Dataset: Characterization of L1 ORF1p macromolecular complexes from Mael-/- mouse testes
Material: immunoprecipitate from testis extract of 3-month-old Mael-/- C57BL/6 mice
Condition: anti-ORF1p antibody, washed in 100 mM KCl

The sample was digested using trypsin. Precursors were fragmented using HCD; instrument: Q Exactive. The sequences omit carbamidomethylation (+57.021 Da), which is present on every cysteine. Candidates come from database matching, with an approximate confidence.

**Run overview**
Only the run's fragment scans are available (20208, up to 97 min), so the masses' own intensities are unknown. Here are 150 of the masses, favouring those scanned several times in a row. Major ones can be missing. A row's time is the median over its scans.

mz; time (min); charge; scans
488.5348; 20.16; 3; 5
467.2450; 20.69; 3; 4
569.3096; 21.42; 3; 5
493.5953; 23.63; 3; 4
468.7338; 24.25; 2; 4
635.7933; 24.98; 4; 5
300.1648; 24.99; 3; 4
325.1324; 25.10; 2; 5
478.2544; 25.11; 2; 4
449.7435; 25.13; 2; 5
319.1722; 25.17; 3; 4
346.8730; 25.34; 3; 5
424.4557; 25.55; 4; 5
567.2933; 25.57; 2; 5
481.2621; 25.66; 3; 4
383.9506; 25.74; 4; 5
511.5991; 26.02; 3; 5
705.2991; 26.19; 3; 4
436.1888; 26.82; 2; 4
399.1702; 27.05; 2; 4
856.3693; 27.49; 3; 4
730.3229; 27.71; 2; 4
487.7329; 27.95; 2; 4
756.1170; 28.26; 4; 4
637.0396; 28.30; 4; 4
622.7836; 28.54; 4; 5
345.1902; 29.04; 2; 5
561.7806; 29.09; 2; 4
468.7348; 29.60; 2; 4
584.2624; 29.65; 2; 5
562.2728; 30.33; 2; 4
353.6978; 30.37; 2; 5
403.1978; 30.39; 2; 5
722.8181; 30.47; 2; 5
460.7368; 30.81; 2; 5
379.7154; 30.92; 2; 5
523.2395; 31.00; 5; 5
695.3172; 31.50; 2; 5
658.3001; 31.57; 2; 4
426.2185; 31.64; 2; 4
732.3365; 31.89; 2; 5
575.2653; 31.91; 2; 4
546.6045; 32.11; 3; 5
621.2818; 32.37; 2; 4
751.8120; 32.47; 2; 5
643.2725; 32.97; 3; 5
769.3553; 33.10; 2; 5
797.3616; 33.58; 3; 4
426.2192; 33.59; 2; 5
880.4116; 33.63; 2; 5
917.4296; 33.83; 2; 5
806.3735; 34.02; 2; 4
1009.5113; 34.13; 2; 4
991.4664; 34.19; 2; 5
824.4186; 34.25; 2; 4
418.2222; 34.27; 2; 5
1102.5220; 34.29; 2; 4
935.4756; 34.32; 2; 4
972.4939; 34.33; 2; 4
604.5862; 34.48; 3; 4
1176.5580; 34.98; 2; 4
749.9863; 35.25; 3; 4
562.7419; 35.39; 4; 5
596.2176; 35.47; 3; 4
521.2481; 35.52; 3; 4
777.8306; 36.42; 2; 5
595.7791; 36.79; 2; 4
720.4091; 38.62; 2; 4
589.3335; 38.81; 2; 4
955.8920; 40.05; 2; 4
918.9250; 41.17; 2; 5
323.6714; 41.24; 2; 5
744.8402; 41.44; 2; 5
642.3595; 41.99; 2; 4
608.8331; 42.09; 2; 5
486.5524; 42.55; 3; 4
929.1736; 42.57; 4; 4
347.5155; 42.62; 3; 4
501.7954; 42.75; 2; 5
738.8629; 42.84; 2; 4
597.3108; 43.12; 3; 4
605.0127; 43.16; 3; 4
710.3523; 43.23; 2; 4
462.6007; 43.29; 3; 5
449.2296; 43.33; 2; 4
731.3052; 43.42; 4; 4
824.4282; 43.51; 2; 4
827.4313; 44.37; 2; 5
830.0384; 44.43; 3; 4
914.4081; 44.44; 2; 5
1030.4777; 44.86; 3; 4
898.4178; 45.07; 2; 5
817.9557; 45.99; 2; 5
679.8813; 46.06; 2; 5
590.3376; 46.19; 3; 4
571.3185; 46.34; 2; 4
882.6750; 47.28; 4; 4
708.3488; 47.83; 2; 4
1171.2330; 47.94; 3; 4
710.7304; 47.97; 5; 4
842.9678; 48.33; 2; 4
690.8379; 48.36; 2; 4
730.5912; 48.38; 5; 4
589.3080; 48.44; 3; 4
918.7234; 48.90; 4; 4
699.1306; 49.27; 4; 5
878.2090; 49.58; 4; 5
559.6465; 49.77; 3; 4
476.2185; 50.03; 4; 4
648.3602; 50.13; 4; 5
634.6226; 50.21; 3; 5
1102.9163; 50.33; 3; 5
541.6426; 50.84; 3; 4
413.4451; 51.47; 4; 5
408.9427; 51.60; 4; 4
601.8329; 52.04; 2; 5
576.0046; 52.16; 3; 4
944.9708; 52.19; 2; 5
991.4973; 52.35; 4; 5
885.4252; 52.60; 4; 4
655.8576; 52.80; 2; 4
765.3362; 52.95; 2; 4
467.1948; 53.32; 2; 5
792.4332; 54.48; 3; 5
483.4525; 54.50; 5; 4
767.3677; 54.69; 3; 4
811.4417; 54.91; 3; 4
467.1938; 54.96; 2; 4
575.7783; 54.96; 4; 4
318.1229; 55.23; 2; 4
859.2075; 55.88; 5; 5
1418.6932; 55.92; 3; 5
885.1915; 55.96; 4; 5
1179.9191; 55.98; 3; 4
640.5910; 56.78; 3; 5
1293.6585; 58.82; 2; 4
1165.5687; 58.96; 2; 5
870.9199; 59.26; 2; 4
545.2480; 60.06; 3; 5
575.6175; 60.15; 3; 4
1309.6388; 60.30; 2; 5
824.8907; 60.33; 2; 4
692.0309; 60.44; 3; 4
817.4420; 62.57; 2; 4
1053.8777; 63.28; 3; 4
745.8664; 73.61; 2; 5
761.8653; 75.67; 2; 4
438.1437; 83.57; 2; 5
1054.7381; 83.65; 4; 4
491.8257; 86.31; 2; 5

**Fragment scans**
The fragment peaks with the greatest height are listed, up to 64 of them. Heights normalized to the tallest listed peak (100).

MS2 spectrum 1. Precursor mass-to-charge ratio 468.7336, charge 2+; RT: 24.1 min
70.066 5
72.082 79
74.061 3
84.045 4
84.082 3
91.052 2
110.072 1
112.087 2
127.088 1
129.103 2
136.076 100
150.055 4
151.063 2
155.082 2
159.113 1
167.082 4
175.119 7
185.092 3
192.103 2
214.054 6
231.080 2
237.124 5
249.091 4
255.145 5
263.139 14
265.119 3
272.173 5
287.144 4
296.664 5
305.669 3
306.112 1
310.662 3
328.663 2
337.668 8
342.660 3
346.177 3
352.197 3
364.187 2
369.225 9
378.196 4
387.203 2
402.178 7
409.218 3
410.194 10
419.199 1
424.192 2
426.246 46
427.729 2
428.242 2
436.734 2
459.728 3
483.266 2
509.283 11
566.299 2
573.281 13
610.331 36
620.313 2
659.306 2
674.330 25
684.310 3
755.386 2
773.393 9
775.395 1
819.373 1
Explained peaks:
* 175.119 = y1 +R
* 272.173 = y2 +P
* 369.225 = y3 +P
* 426.246 = y4 +G
* 573.281 = y5 +M[+15.9949]
* 287.144 = y5^2
* 674.330 = y6 +T
* 337.668 = y6^2
* 419.199 = y7^2 +Y
* 263.139 = b2 +VY
* 364.187 = b3 +T
* 255.145 = y2-NH3
* 352.197 = y3-NH3
* 409.218 = y4-NH3
* 509.283 = y5-CH4SO
* 610.331 = y6-CH4SO
* 305.669 = y6-CH4SO^2
* 328.663 = y6-H2O^2
* 773.393 = y7-CH4SO
* 387.203 = y7-CH4SO^2
* 410.194 = y7-H2O^2
* 346.177 = b3-H2O
* 436.734 = p-CH4SO^2
* 459.728 = p-H2O^2
* 127.088 = int. GP-CO
* 155.082 = int. GP
* 231.080 = int. TM[+15.9949]-H2O
* 237.124 = int. YT-CO
* 249.091 = int. TM[+15.9949]
* 265.119 = int. YT
* 306.112 = int. TM[+15.9949]G
* 70.066 = P immonium
* 72.082 = V immonium
* 74.061 = T immonium
* 112.087 = R-NH3 immonium
* 136.076 = Y immonium
Call: VYTM[+15.9949]GPPR
Conf.: 0.99

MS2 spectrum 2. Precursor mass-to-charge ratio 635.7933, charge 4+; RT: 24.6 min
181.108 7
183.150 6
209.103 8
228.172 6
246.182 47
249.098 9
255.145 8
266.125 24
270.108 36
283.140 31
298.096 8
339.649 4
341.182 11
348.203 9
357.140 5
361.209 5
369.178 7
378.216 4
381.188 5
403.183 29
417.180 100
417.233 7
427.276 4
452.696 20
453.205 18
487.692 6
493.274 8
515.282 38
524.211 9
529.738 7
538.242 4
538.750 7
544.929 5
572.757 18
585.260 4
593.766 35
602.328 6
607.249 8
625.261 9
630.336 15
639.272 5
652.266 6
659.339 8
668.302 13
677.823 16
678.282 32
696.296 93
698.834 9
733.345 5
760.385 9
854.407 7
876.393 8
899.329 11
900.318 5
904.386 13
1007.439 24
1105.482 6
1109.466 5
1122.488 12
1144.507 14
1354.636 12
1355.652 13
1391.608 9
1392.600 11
Explained peaks:
* 246.182 = y2 +VK
* 361.209 = y3 +D
* 181.108 = y3^2
* 515.282 = y5 +PG
* 659.339 = y7 +GS
* 760.385 = y8 +T
* 1007.439 = y10 +CS
* 1144.507 = y11 +H
* 572.757 = y11^2
* 1354.636 = y13 +PL
* 677.823 = y13^2
* 854.407 = y17^2
* 266.125 = b2 +HQ
* 524.211 = b4 +EE
* 625.261 = b5 +T
* 696.296 = b6 +A
* 417.180 = b7^2 +H
* 904.386 = b8 +A
* 452.696 = b8^2
* 529.738 = b10^2 +PG
* 593.766 = b11^2 +Q
* 698.834 = b13^2 +PL
* 228.172 = y2-H2O
* 733.345 = y14-NH3^2
* 249.098 = b2-NH3
* 607.249 = b5-H2O
* 678.282 = b6-H2O
* 339.649 = b6-H2O^2
* 585.260 = b11-NH3^2
* 668.302 = a6
* 876.393 = a8
* 209.103 = int. AH
* 270.108 = int. PGD
* 283.140 = int. PGQ
* 298.096 = int. HC
* 348.203 = int. PLH
* 357.140 = int. SPGD
* 369.178 = int. PGDV
* 381.188 = int. TAHA
* 493.274 = int. PGQPL
* 630.336 = int. PGQPLH
Call: HQEETAHAPGQPLHCSTGSPGDVK
Conf.: 0.99

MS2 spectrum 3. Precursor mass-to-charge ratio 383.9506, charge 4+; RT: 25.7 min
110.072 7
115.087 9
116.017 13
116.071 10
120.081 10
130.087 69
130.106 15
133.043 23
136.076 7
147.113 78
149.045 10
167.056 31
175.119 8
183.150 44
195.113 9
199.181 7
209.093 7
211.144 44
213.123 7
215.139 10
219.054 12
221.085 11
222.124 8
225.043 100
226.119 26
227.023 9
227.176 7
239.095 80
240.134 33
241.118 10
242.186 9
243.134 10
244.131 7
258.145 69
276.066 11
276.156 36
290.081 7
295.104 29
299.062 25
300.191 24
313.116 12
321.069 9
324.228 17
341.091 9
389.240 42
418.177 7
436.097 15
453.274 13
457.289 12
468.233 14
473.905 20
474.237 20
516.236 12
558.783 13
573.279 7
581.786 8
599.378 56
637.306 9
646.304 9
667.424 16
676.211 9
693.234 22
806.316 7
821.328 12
Explained peaks:
* 147.113 = y1 +K
* 276.156 = y2 +E
* 389.240 = y3 +L
* 599.378 = y5 +PL
* 300.191 = y5^2
* 581.786 = y9^2
* 646.304 = y10^2 +E
* 473.905 = y11^3 +K
* 242.186 = b2 +LK
* 806.316 = b6
* 516.236 = b8^2 +KP
* 130.087 = y1-NH3
* 258.145 = y2-H2O
* 637.306 = y10-H2O^2
* 324.228 = int. PLL
* 418.177 = int. KEC
* 436.097 = int. CCD
* 453.274 = int. PLLE
* 133.043 = C(cam) immonium
* 474.237 = y11^3 M+1
Call: LKECCDKPLLEK
Conf.: 0.99

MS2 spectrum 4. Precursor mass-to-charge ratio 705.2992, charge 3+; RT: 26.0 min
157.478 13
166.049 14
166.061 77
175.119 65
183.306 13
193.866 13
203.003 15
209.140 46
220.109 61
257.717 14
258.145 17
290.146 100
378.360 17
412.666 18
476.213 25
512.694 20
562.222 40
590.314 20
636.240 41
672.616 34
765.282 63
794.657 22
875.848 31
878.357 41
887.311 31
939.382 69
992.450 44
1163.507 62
Explained peaks:
* 175.119 = y1 +R
* 290.146 = y2 +D
* 476.213 = y4 +AD
* 636.240 = y5 +C
* 765.282 = y6 +E
* 878.357 = y7 +L
* 1163.507 = y10 +GDL
* 939.382 = y15^2
* 562.222 = b9^2
* 209.140 = a2
* 258.145 = int. KE
Call: VHKECCHGDLLECADDR
Conf.: 0.99

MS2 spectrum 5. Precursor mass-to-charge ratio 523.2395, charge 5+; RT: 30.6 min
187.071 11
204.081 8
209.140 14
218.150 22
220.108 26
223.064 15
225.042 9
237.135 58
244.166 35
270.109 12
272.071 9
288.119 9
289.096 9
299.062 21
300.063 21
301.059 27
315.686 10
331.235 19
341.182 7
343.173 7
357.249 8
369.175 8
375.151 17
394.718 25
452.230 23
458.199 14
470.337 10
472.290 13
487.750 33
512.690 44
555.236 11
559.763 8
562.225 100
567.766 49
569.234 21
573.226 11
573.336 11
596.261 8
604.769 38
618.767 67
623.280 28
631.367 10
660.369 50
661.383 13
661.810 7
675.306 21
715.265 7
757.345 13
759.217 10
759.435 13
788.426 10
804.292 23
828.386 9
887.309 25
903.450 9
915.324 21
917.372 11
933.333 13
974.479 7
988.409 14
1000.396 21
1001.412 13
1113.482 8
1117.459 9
Explained peaks:
* 218.150 = y2 +AK
* 331.235 = y3 +L
* 788.426 = y7
* 394.718 = y7^2
* 903.450 = y8 +D
* 452.230 = y8^2
* 487.750 = y9^2 +A
* 567.766 = y10^2 +C
* 237.135 = b2 +VH
* 562.225 = b9^2
* 375.151 = b9^3
* 618.767 = b10^2 +L
* 675.306 = b11^2 +L
* 623.280 = y11-H2O^2
* 209.140 = a2
* 187.071 = int. AD
* 343.173 = int. DRA
* 458.199 = int. ADDR
* 555.236 = int. HKEC
Call: VHKECCHGDLLECADDRADLAK
Conf.: 0.90

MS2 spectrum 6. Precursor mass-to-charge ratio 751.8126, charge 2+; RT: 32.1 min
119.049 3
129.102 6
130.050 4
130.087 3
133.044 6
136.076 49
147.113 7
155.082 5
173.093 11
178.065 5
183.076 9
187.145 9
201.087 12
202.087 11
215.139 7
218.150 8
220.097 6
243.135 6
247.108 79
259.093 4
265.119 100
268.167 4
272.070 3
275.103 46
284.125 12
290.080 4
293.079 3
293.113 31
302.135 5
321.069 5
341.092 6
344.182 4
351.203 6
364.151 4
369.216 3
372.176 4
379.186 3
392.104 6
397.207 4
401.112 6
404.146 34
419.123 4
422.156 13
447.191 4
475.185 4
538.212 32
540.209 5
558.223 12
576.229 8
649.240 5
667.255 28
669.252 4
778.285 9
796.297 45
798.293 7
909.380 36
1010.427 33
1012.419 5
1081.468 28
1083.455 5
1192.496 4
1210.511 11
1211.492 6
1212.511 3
Explained peaks:
* 147.113 = y1 +K
* 218.150 = y2 +A
* 538.212 = y4 +CC
* 667.255 = y5 +E
* 796.297 = y6 +E
* 909.380 = y7 +L
* 1010.427 = y8 +T
* 1081.468 = y9 +A
* 1210.511 = y10 +E
* 293.113 = b2 +EY
* 422.156 = b3 +E
* 129.102 = y1-H2O
* 130.087 = y1-NH3
* 649.240 = y5-H2O
* 778.285 = y6-H2O
* 1192.496 = y10-H2O
* 275.103 = b2-H2O
* 404.146 = b3-H2O
* 475.185 = b4-H2O
* 576.229 = b5-H2O
* 265.119 = a2
* 155.082 = int. AT-H2O
* 173.093 = int. AT
* 183.076 = int. EA-H2O
* 187.145 = int. TL-CO
* 201.087 = int. EA
* 215.139 = int. TL
* 243.135 = int. LE
* 259.093 = int. EE
* 272.070 = int. EC-H2O
* 284.125 = int. EAT-H2O
* 290.080 = int. EC
* 302.135 = int. EAT
* 321.069 = int. CC
* 344.182 = int. TLE
* 364.151 = int. YEA
* 372.176 = int. LEE
* 392.104 = int. CCA
* 401.112 = int. EEC-H2O
* 419.123 = int. EEC
* 133.044 = C(cam) immonium
* 136.076 = Y immonium
Call: EYEATLEECCAK
Conf.: 0.99

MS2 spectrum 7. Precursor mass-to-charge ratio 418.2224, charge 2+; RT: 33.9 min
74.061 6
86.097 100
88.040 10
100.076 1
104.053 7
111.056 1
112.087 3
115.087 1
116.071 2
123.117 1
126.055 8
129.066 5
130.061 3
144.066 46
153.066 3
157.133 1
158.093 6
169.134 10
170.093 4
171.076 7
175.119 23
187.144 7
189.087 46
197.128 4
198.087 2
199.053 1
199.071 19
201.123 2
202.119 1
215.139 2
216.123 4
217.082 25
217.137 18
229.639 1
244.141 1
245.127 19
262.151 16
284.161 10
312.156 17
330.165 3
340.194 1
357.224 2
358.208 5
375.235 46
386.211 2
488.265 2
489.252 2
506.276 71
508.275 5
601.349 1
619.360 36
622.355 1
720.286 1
Explained peaks:
* 175.119 = y1 +R
* 262.151 = y2 +S
* 375.235 = y3 +I
* 506.276 = y4 +M
* 619.360 = y5 +L
* 217.082 = b2 +DT
* 330.165 = b3 +L
* 158.093 = y1-NH3
* 244.141 = y2-H2O
* 245.127 = y2-NH3
* 357.224 = y3-H2O
* 358.208 = y3-NH3
* 488.265 = y4-H2O
* 489.252 = y4-NH3
* 601.349 = y5-H2O
* 199.071 = b2-H2O
* 312.156 = b3-H2O
* 88.040 = a1
* 189.087 = a2
* 187.144 = int. TL-CO
* 197.128 = int. TL-H2O
* 201.123 = int. IS
* 215.139 = int. TL
* 74.061 = T immonium
* 86.097 = L/I immonium
* 104.053 = M immonium
* 112.087 = R-NH3 immonium
Call: DTLMISR
Conf.: 0.99

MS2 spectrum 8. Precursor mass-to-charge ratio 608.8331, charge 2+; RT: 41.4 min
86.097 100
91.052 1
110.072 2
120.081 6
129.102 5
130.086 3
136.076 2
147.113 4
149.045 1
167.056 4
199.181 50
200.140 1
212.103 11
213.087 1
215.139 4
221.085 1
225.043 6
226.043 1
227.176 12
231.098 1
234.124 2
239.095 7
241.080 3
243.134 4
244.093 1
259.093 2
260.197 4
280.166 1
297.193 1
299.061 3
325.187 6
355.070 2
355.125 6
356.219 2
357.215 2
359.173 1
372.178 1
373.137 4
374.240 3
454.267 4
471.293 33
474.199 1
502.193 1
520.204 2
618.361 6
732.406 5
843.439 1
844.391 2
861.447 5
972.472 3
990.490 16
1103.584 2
Explained peaks:
* 147.113 = y1 +K
* 260.197 = y2 +I
* 374.240 = y3 +N
* 471.293 = y4 +P
* 618.361 = y5 +F
* 732.406 = y6 +N
* 861.447 = y7 +E
* 990.490 = y8 +E
* 1103.584 = y9 +I
* 227.176 = b2 +II
* 356.219 = b3 +E
* 129.102 = y1-H2O
* 130.086 = y1-NH3
* 357.215 = y3-NH3
* 454.267 = y4-NH3
* 972.472 = y8-H2O
* 199.181 = a2
* 212.103 = int. PN
* 215.139 = int. IE-CO
* 231.098 = int. EE-CO
* 241.080 = int. EE-H2O
* 243.134 = int. IE
* 244.093 = int. EN
* 259.093 = int. EE
* 325.187 = int. PNI
* 355.125 = int. EEN-H2O
* 359.173 = int. NFP
* 372.178 = int. IEE
* 373.137 = int. EEN
* 520.204 = int. EENF
* 86.097 = L/I immonium
* 120.081 = F immonium
Call: IIEENFPNIK
Conf.: 0.50
Also possible: IIEENFPNLK, probability 0.50
Leucine and isoleucine cannot be told apart here.

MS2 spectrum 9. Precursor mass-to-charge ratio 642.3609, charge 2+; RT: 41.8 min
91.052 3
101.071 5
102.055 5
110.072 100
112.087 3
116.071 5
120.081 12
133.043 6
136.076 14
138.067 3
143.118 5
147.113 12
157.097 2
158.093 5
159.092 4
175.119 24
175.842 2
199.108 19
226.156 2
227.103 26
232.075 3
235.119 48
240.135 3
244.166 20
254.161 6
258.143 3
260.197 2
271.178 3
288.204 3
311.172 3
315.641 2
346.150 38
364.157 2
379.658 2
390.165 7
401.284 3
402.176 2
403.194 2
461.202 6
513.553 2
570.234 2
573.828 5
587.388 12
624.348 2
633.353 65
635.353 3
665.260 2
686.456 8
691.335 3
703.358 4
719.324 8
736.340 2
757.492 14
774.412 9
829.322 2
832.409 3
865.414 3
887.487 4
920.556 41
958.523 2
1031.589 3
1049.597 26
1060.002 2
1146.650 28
Explained peaks:
* 175.119 = y1 +R
* 288.204 = y2 +L
* 401.284 = y3 +L
* 587.388 = y5 +SV
* 686.456 = y6 +V
* 757.492 = y7 +A
* 920.556 = y8 +Y
* 1049.597 = y9 +E
* 1146.650 = y10 +P
* 573.828 = y10^2
* 235.119 = b2 +HP
* 364.157 = b3 +E
* 158.093 = y1-NH3
* 271.178 = y2-NH3
* 1031.589 = y9-H2O
* 346.150 = b3-H2O
* 865.414 = b8-H2O
* 633.353 = p-H2O^2
* 199.108 = int. PE-CO
* 227.103 = int. PE
* 240.135 = int. AVS-H2O
* 258.143 = int. AVS
* 390.165 = int. PEY
* 461.202 = int. PEYA
* 102.055 = E immonium
* 110.072 = H immonium
* 112.087 = R-NH3 immonium
* 136.076 = Y immonium
Call: HPEYAVSVLLR
Conf.: 0.99

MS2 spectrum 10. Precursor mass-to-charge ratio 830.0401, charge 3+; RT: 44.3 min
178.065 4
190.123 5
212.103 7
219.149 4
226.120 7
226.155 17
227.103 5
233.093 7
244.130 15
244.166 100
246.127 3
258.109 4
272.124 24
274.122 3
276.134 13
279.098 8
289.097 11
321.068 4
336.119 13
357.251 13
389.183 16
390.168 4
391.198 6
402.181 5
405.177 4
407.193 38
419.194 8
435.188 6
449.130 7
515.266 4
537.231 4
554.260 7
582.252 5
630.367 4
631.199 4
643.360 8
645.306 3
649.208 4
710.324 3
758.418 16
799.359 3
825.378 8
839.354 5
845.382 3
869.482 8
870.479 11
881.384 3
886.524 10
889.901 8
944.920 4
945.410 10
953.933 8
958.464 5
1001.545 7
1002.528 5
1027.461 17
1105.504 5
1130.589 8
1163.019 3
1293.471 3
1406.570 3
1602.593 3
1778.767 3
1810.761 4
Explained peaks:
* 244.166 = y2 +PK
* 357.251 = y3 +L
* 630.367 = y5 +CL
* 758.418 = y7 +GA
* 886.524 = y8 +K
* 1001.545 = y9 +D
* 1130.589 = y10 +E
* 825.378 = y14^2
* 1778.767 = y15 +E
* 889.901 = y15^2
* 953.933 = y16^2 +Q
* 1027.461 = y17^2 +F
* 1105.504 = y19^2 +GV
* 1163.019 = y20^2 +N[+0.9840]
* 279.098 = b2 +YN[+0.9840]
* 336.119 = b3 +G
* 435.188 = b4 +V
* 582.252 = b5 +F
* 710.324 = b6 +Q
* 839.354 = b7 +E
* 1602.593 = b13
* 226.155 = y2-H2O
* 869.482 = y8-NH3
* 881.384 = y15-NH3^2
* 944.920 = y16-H2O^2
* 945.410 = y16-NH3^2
* 407.193 = a4
* 554.260 = a5
* 244.130 = int. DK
* 246.127 = int. CL-CO
* 258.109 = int. QE
* 272.124 = int. N[+0.9840]GV
* 274.122 = int. CL
* 276.134 = int. FQ
* 289.097 = int. CQ
* 321.068 = int. CC
* 402.181 = int. GACL
* 405.177 = int. FQE
* 419.194 = int. N[+0.9840]GVF
* 449.130 = int. CCQ
Call: YN[+0.9840]GVFQECCQAEDKGACLLPK
Conf.: 0.99

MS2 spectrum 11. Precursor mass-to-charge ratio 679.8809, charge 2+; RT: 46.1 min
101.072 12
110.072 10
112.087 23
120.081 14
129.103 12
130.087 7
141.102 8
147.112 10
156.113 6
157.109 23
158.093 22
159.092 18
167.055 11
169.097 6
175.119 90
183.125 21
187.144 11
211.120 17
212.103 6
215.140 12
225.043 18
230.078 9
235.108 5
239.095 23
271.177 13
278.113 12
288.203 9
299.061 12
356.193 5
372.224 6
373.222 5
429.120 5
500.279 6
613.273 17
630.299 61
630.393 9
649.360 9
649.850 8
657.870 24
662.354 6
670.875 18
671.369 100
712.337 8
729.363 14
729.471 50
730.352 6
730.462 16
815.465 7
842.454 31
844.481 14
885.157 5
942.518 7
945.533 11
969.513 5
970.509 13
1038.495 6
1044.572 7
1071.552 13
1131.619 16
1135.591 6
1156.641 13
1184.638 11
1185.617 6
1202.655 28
Explained peaks:
* 175.119 = y1 +R
* 288.203 = y2 +L
* 630.393 = y5 +IQT
* 729.471 = y6 +V
* 844.481 = y7 +D
* 945.533 = y8 +T
* 1131.619 = y9 +W
* 1202.655 = y10 +A
* 630.299 = b5
* 729.363 = b6 +V
* 842.454 = b7 +I
* 970.509 = b8 +Q
* 1071.552 = b9 +T
* 1184.638 = b10 +L
* 157.109 = y1-H2O
* 158.093 = y1-NH3
* 271.177 = y2-NH3
* 372.224 = y3-NH3
* 500.279 = y4-NH3
* 1185.617 = y10-NH3
* 211.120 = b2-NH3
* 613.273 = b5-NH3
* 712.337 = b6-NH3
* 942.518 = a8
* 1156.641 = a10
* 670.875 = p-H2O^2
* 671.369 = p-NH3^2
* 187.144 = int. TL-CO
* 215.140 = int. TL
* 101.072 = Q immonium
* 112.087 = R-NH3 immonium
* 159.092 = W immonium
Call: RAWTDVIQTLR
Conf.: 0.99

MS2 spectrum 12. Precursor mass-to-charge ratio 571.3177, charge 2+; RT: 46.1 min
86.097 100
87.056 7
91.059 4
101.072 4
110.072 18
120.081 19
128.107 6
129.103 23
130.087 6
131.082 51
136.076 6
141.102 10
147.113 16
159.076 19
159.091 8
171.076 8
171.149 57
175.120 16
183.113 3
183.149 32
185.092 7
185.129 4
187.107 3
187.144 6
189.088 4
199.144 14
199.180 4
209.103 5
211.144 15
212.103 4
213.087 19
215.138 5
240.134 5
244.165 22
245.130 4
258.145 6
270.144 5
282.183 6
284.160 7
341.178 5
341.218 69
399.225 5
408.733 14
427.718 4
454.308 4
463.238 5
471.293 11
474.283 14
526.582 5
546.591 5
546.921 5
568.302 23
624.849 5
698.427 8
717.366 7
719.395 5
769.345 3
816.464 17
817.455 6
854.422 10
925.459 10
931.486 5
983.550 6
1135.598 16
Explained peaks:
* 147.113 = y1 +K
* 471.293 = y4 +PNL
* 719.395 = y6 +FT
* 816.464 = y7 +P
* 408.733 = y7^2
* 931.486 = y8 +D
* 211.144 = b2 +LP
* 129.103 = y1-H2O
* 130.087 = y1-NH3
* 183.149 = a2
* 86.097 = L/I immonium
* 87.056 = N immonium
* 120.081 = F immonium
Call: LPDPFTPNLK
Conf.: 0.98

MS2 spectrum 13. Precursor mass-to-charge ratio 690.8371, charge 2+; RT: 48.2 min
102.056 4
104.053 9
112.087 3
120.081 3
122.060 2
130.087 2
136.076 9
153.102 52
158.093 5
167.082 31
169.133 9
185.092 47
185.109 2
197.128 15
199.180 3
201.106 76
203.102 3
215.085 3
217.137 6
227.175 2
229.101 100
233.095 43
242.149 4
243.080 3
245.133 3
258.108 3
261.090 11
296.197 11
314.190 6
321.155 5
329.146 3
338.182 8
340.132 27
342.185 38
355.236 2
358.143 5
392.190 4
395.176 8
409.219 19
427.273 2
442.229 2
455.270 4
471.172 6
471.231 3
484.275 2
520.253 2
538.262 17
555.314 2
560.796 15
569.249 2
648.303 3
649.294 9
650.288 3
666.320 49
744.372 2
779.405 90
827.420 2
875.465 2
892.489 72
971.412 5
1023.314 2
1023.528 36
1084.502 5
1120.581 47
Explained peaks:
* 338.182 = y2 +YR
* 409.219 = y3 +A
* 538.262 = y4 +E
* 666.320 = y5 +Q
* 779.405 = y6 +I
* 892.489 = y7 +I
* 1023.528 = y8 +M
* 1120.581 = y9 +P
* 560.796 = y9^2
* 261.090 = b2 +EM
* 358.143 = b3 +P
* 158.093 = y1-NH3
* 321.155 = y2-NH3
* 392.190 = y3-NH3
* 520.253 = y4-H2O
* 649.294 = y5-NH3
* 875.465 = y7-NH3
* 243.080 = b2-H2O
* 340.132 = b3-H2O
* 471.172 = b4-H2O
* 102.056 = a1
* 233.095 = a2
* 199.180 = int. II-CO
* 201.106 = int. MP-CO
* 217.137 = int. MI-CO
* 227.175 = int. II
* 229.101 = int. MP
* 242.149 = int. IQ
* 245.133 = int. MI
* 258.108 = int. QE
* 329.146 = int. QEA
* 342.185 = int. PMI
* 355.236 = int. IIQ
* 442.229 = int. IQEA
* 455.270 = int. PMII
* 484.275 = int. IIQE
* 104.053 = M immonium
* 112.087 = R-NH3 immonium
* 136.076 = Y immonium
Call: EMPMIIQEAYR
Conf.: 0.99

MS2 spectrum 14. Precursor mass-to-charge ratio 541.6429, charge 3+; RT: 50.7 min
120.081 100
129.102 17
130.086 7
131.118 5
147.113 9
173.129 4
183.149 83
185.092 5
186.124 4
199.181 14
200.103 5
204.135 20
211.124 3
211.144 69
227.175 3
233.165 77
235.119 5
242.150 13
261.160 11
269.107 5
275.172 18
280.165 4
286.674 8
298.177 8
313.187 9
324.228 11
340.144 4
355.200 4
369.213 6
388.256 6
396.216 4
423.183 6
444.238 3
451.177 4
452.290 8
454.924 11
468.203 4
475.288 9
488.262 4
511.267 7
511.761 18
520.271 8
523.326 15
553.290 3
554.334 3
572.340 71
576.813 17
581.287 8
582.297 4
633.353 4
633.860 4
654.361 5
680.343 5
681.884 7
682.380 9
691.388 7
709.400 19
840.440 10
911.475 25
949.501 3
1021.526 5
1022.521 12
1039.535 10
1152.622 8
Explained peaks:
* 147.113 = y1 +K
* 204.135 = y2 +G
* 275.172 = y3 +A
* 388.256 = y4 +L
* 475.288 = y5 +S
* 572.340 = y6 +P
* 286.674 = y6^2
* 709.400 = y7 +H
* 355.200 = y7^2
* 840.440 = y8 +M
* 911.475 = y9 +A
* 1039.535 = y10 +Q
* 520.271 = y10^2
* 1152.622 = y11 +I
* 576.813 = y11^2
* 633.353 = y12^2 +L
* 681.884 = y13^2 +P
* 454.924 = y13^3
* 261.160 = b2 +LF
* 129.102 = y1-H2O
* 130.086 = y1-NH3
* 186.124 = y2-H2O
* 554.334 = y6-H2O
* 691.388 = y7-H2O
* 1021.526 = y10-H2O
* 511.267 = y10-H2O^2
* 511.761 = y10-NH3^2
* 233.165 = a2
* 183.149 = int. PL-CO
* 185.092 = int. PS
* 199.181 = int. LI-CO
* 200.103 = int. QA
* 211.144 = int. PL
* 227.175 = int. LI
* 235.119 = int. HP
* 242.150 = int. IQ
* 269.107 = int. MH
* 280.165 = int. PSL-H2O
* 298.177 = int. PSL
* 313.187 = int. IQA
* 324.228 = int. PLI
* 340.144 = int. AMH
* 369.213 = int. PSLA
* 452.290 = int. PLIQ
* 468.203 = int. QAMH
* 523.326 = int. PLIQA
* 654.361 = int. PLIQAM
* 120.081 = F immonium
* 633.860 = y12^2 M+1
* 682.380 = y13^2 M+1
Call: LFPLIQAMHPSLAGK
Conf.: 0.99

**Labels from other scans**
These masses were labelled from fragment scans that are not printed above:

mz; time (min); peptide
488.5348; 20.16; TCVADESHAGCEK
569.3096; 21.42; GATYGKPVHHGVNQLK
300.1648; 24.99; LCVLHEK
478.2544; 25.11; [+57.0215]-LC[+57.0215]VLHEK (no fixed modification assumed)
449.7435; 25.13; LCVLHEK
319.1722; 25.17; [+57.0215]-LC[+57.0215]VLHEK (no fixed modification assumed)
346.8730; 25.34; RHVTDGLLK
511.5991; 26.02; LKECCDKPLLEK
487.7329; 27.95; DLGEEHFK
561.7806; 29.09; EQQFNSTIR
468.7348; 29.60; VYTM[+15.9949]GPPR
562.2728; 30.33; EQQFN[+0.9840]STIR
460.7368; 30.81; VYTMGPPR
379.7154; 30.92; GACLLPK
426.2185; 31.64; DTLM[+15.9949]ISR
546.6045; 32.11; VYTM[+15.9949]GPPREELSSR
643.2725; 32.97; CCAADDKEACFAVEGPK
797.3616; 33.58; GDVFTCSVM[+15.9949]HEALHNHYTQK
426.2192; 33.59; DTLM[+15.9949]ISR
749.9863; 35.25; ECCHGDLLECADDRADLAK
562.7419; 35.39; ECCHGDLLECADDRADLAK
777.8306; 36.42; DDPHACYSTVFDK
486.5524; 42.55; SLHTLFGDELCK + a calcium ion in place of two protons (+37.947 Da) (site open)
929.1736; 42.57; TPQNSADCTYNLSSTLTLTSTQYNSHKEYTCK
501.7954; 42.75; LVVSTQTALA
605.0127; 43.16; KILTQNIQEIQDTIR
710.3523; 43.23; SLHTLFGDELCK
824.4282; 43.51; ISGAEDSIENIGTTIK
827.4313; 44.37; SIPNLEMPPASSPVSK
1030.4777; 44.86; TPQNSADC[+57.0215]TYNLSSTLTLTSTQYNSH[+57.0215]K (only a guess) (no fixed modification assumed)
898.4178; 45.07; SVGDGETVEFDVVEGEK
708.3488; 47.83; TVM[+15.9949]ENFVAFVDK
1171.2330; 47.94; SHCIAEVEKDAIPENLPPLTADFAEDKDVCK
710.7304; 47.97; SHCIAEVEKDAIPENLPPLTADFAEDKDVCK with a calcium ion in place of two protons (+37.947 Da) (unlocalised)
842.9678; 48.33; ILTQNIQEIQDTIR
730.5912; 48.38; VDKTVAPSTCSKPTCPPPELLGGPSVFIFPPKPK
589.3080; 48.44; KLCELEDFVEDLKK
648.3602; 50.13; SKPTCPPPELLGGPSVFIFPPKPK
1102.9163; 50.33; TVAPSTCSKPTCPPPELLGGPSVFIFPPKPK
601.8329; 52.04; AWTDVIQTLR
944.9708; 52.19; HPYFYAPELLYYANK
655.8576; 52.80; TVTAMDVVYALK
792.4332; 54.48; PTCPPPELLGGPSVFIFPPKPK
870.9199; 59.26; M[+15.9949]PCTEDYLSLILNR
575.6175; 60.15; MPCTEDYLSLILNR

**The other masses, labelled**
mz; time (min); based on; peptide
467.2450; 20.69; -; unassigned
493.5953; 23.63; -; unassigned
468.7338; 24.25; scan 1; VYTM[+15.9949]GPPR
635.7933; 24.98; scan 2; HQEETAHAPGQPLHCSTGSPGDVK
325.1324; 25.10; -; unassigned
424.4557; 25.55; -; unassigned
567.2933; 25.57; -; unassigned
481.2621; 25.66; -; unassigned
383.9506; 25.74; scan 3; LKECCDKPLLEK
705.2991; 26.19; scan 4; VHKECCHGDLLECADDR
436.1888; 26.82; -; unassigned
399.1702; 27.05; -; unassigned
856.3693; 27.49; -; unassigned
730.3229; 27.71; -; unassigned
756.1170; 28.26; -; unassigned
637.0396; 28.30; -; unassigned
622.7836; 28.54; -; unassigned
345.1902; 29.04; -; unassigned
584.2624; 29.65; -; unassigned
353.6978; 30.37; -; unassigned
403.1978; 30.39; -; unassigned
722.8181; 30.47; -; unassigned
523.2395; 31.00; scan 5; VHKECCHGDLLECADDRADLAK
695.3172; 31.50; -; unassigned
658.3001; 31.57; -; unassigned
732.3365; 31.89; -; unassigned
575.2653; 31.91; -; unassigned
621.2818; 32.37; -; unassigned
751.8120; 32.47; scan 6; EYEATLEECCAK
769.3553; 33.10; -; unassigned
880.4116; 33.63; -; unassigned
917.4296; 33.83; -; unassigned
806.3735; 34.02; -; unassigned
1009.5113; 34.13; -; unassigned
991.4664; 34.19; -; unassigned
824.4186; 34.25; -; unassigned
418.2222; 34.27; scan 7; DTLMISR
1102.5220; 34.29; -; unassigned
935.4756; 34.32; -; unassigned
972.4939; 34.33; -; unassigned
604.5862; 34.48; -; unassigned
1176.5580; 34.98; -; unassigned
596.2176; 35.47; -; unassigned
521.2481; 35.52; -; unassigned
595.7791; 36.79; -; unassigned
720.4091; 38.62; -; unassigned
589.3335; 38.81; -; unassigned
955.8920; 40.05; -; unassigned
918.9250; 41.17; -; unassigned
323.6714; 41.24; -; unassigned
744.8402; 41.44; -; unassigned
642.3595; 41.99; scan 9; HPEYAVSVLLR
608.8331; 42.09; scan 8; IIEENFPNIK (I or L uncertain)
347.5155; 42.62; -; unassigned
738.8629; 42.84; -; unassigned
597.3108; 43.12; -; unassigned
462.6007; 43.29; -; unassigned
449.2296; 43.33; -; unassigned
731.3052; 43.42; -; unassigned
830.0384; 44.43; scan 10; YN[+0.9840]GVFQECCQAEDKGACLLPK
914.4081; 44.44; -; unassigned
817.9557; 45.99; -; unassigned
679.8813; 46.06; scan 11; RAWTDVIQTLR
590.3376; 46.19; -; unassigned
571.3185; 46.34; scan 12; LPDPFTPNLK
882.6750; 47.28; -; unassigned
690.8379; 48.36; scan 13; EMPMIIQEAYR
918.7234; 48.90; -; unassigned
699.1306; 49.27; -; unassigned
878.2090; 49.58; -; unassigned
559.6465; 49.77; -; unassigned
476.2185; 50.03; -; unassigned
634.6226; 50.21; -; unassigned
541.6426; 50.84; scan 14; LFPLIQAMHPSLAGK
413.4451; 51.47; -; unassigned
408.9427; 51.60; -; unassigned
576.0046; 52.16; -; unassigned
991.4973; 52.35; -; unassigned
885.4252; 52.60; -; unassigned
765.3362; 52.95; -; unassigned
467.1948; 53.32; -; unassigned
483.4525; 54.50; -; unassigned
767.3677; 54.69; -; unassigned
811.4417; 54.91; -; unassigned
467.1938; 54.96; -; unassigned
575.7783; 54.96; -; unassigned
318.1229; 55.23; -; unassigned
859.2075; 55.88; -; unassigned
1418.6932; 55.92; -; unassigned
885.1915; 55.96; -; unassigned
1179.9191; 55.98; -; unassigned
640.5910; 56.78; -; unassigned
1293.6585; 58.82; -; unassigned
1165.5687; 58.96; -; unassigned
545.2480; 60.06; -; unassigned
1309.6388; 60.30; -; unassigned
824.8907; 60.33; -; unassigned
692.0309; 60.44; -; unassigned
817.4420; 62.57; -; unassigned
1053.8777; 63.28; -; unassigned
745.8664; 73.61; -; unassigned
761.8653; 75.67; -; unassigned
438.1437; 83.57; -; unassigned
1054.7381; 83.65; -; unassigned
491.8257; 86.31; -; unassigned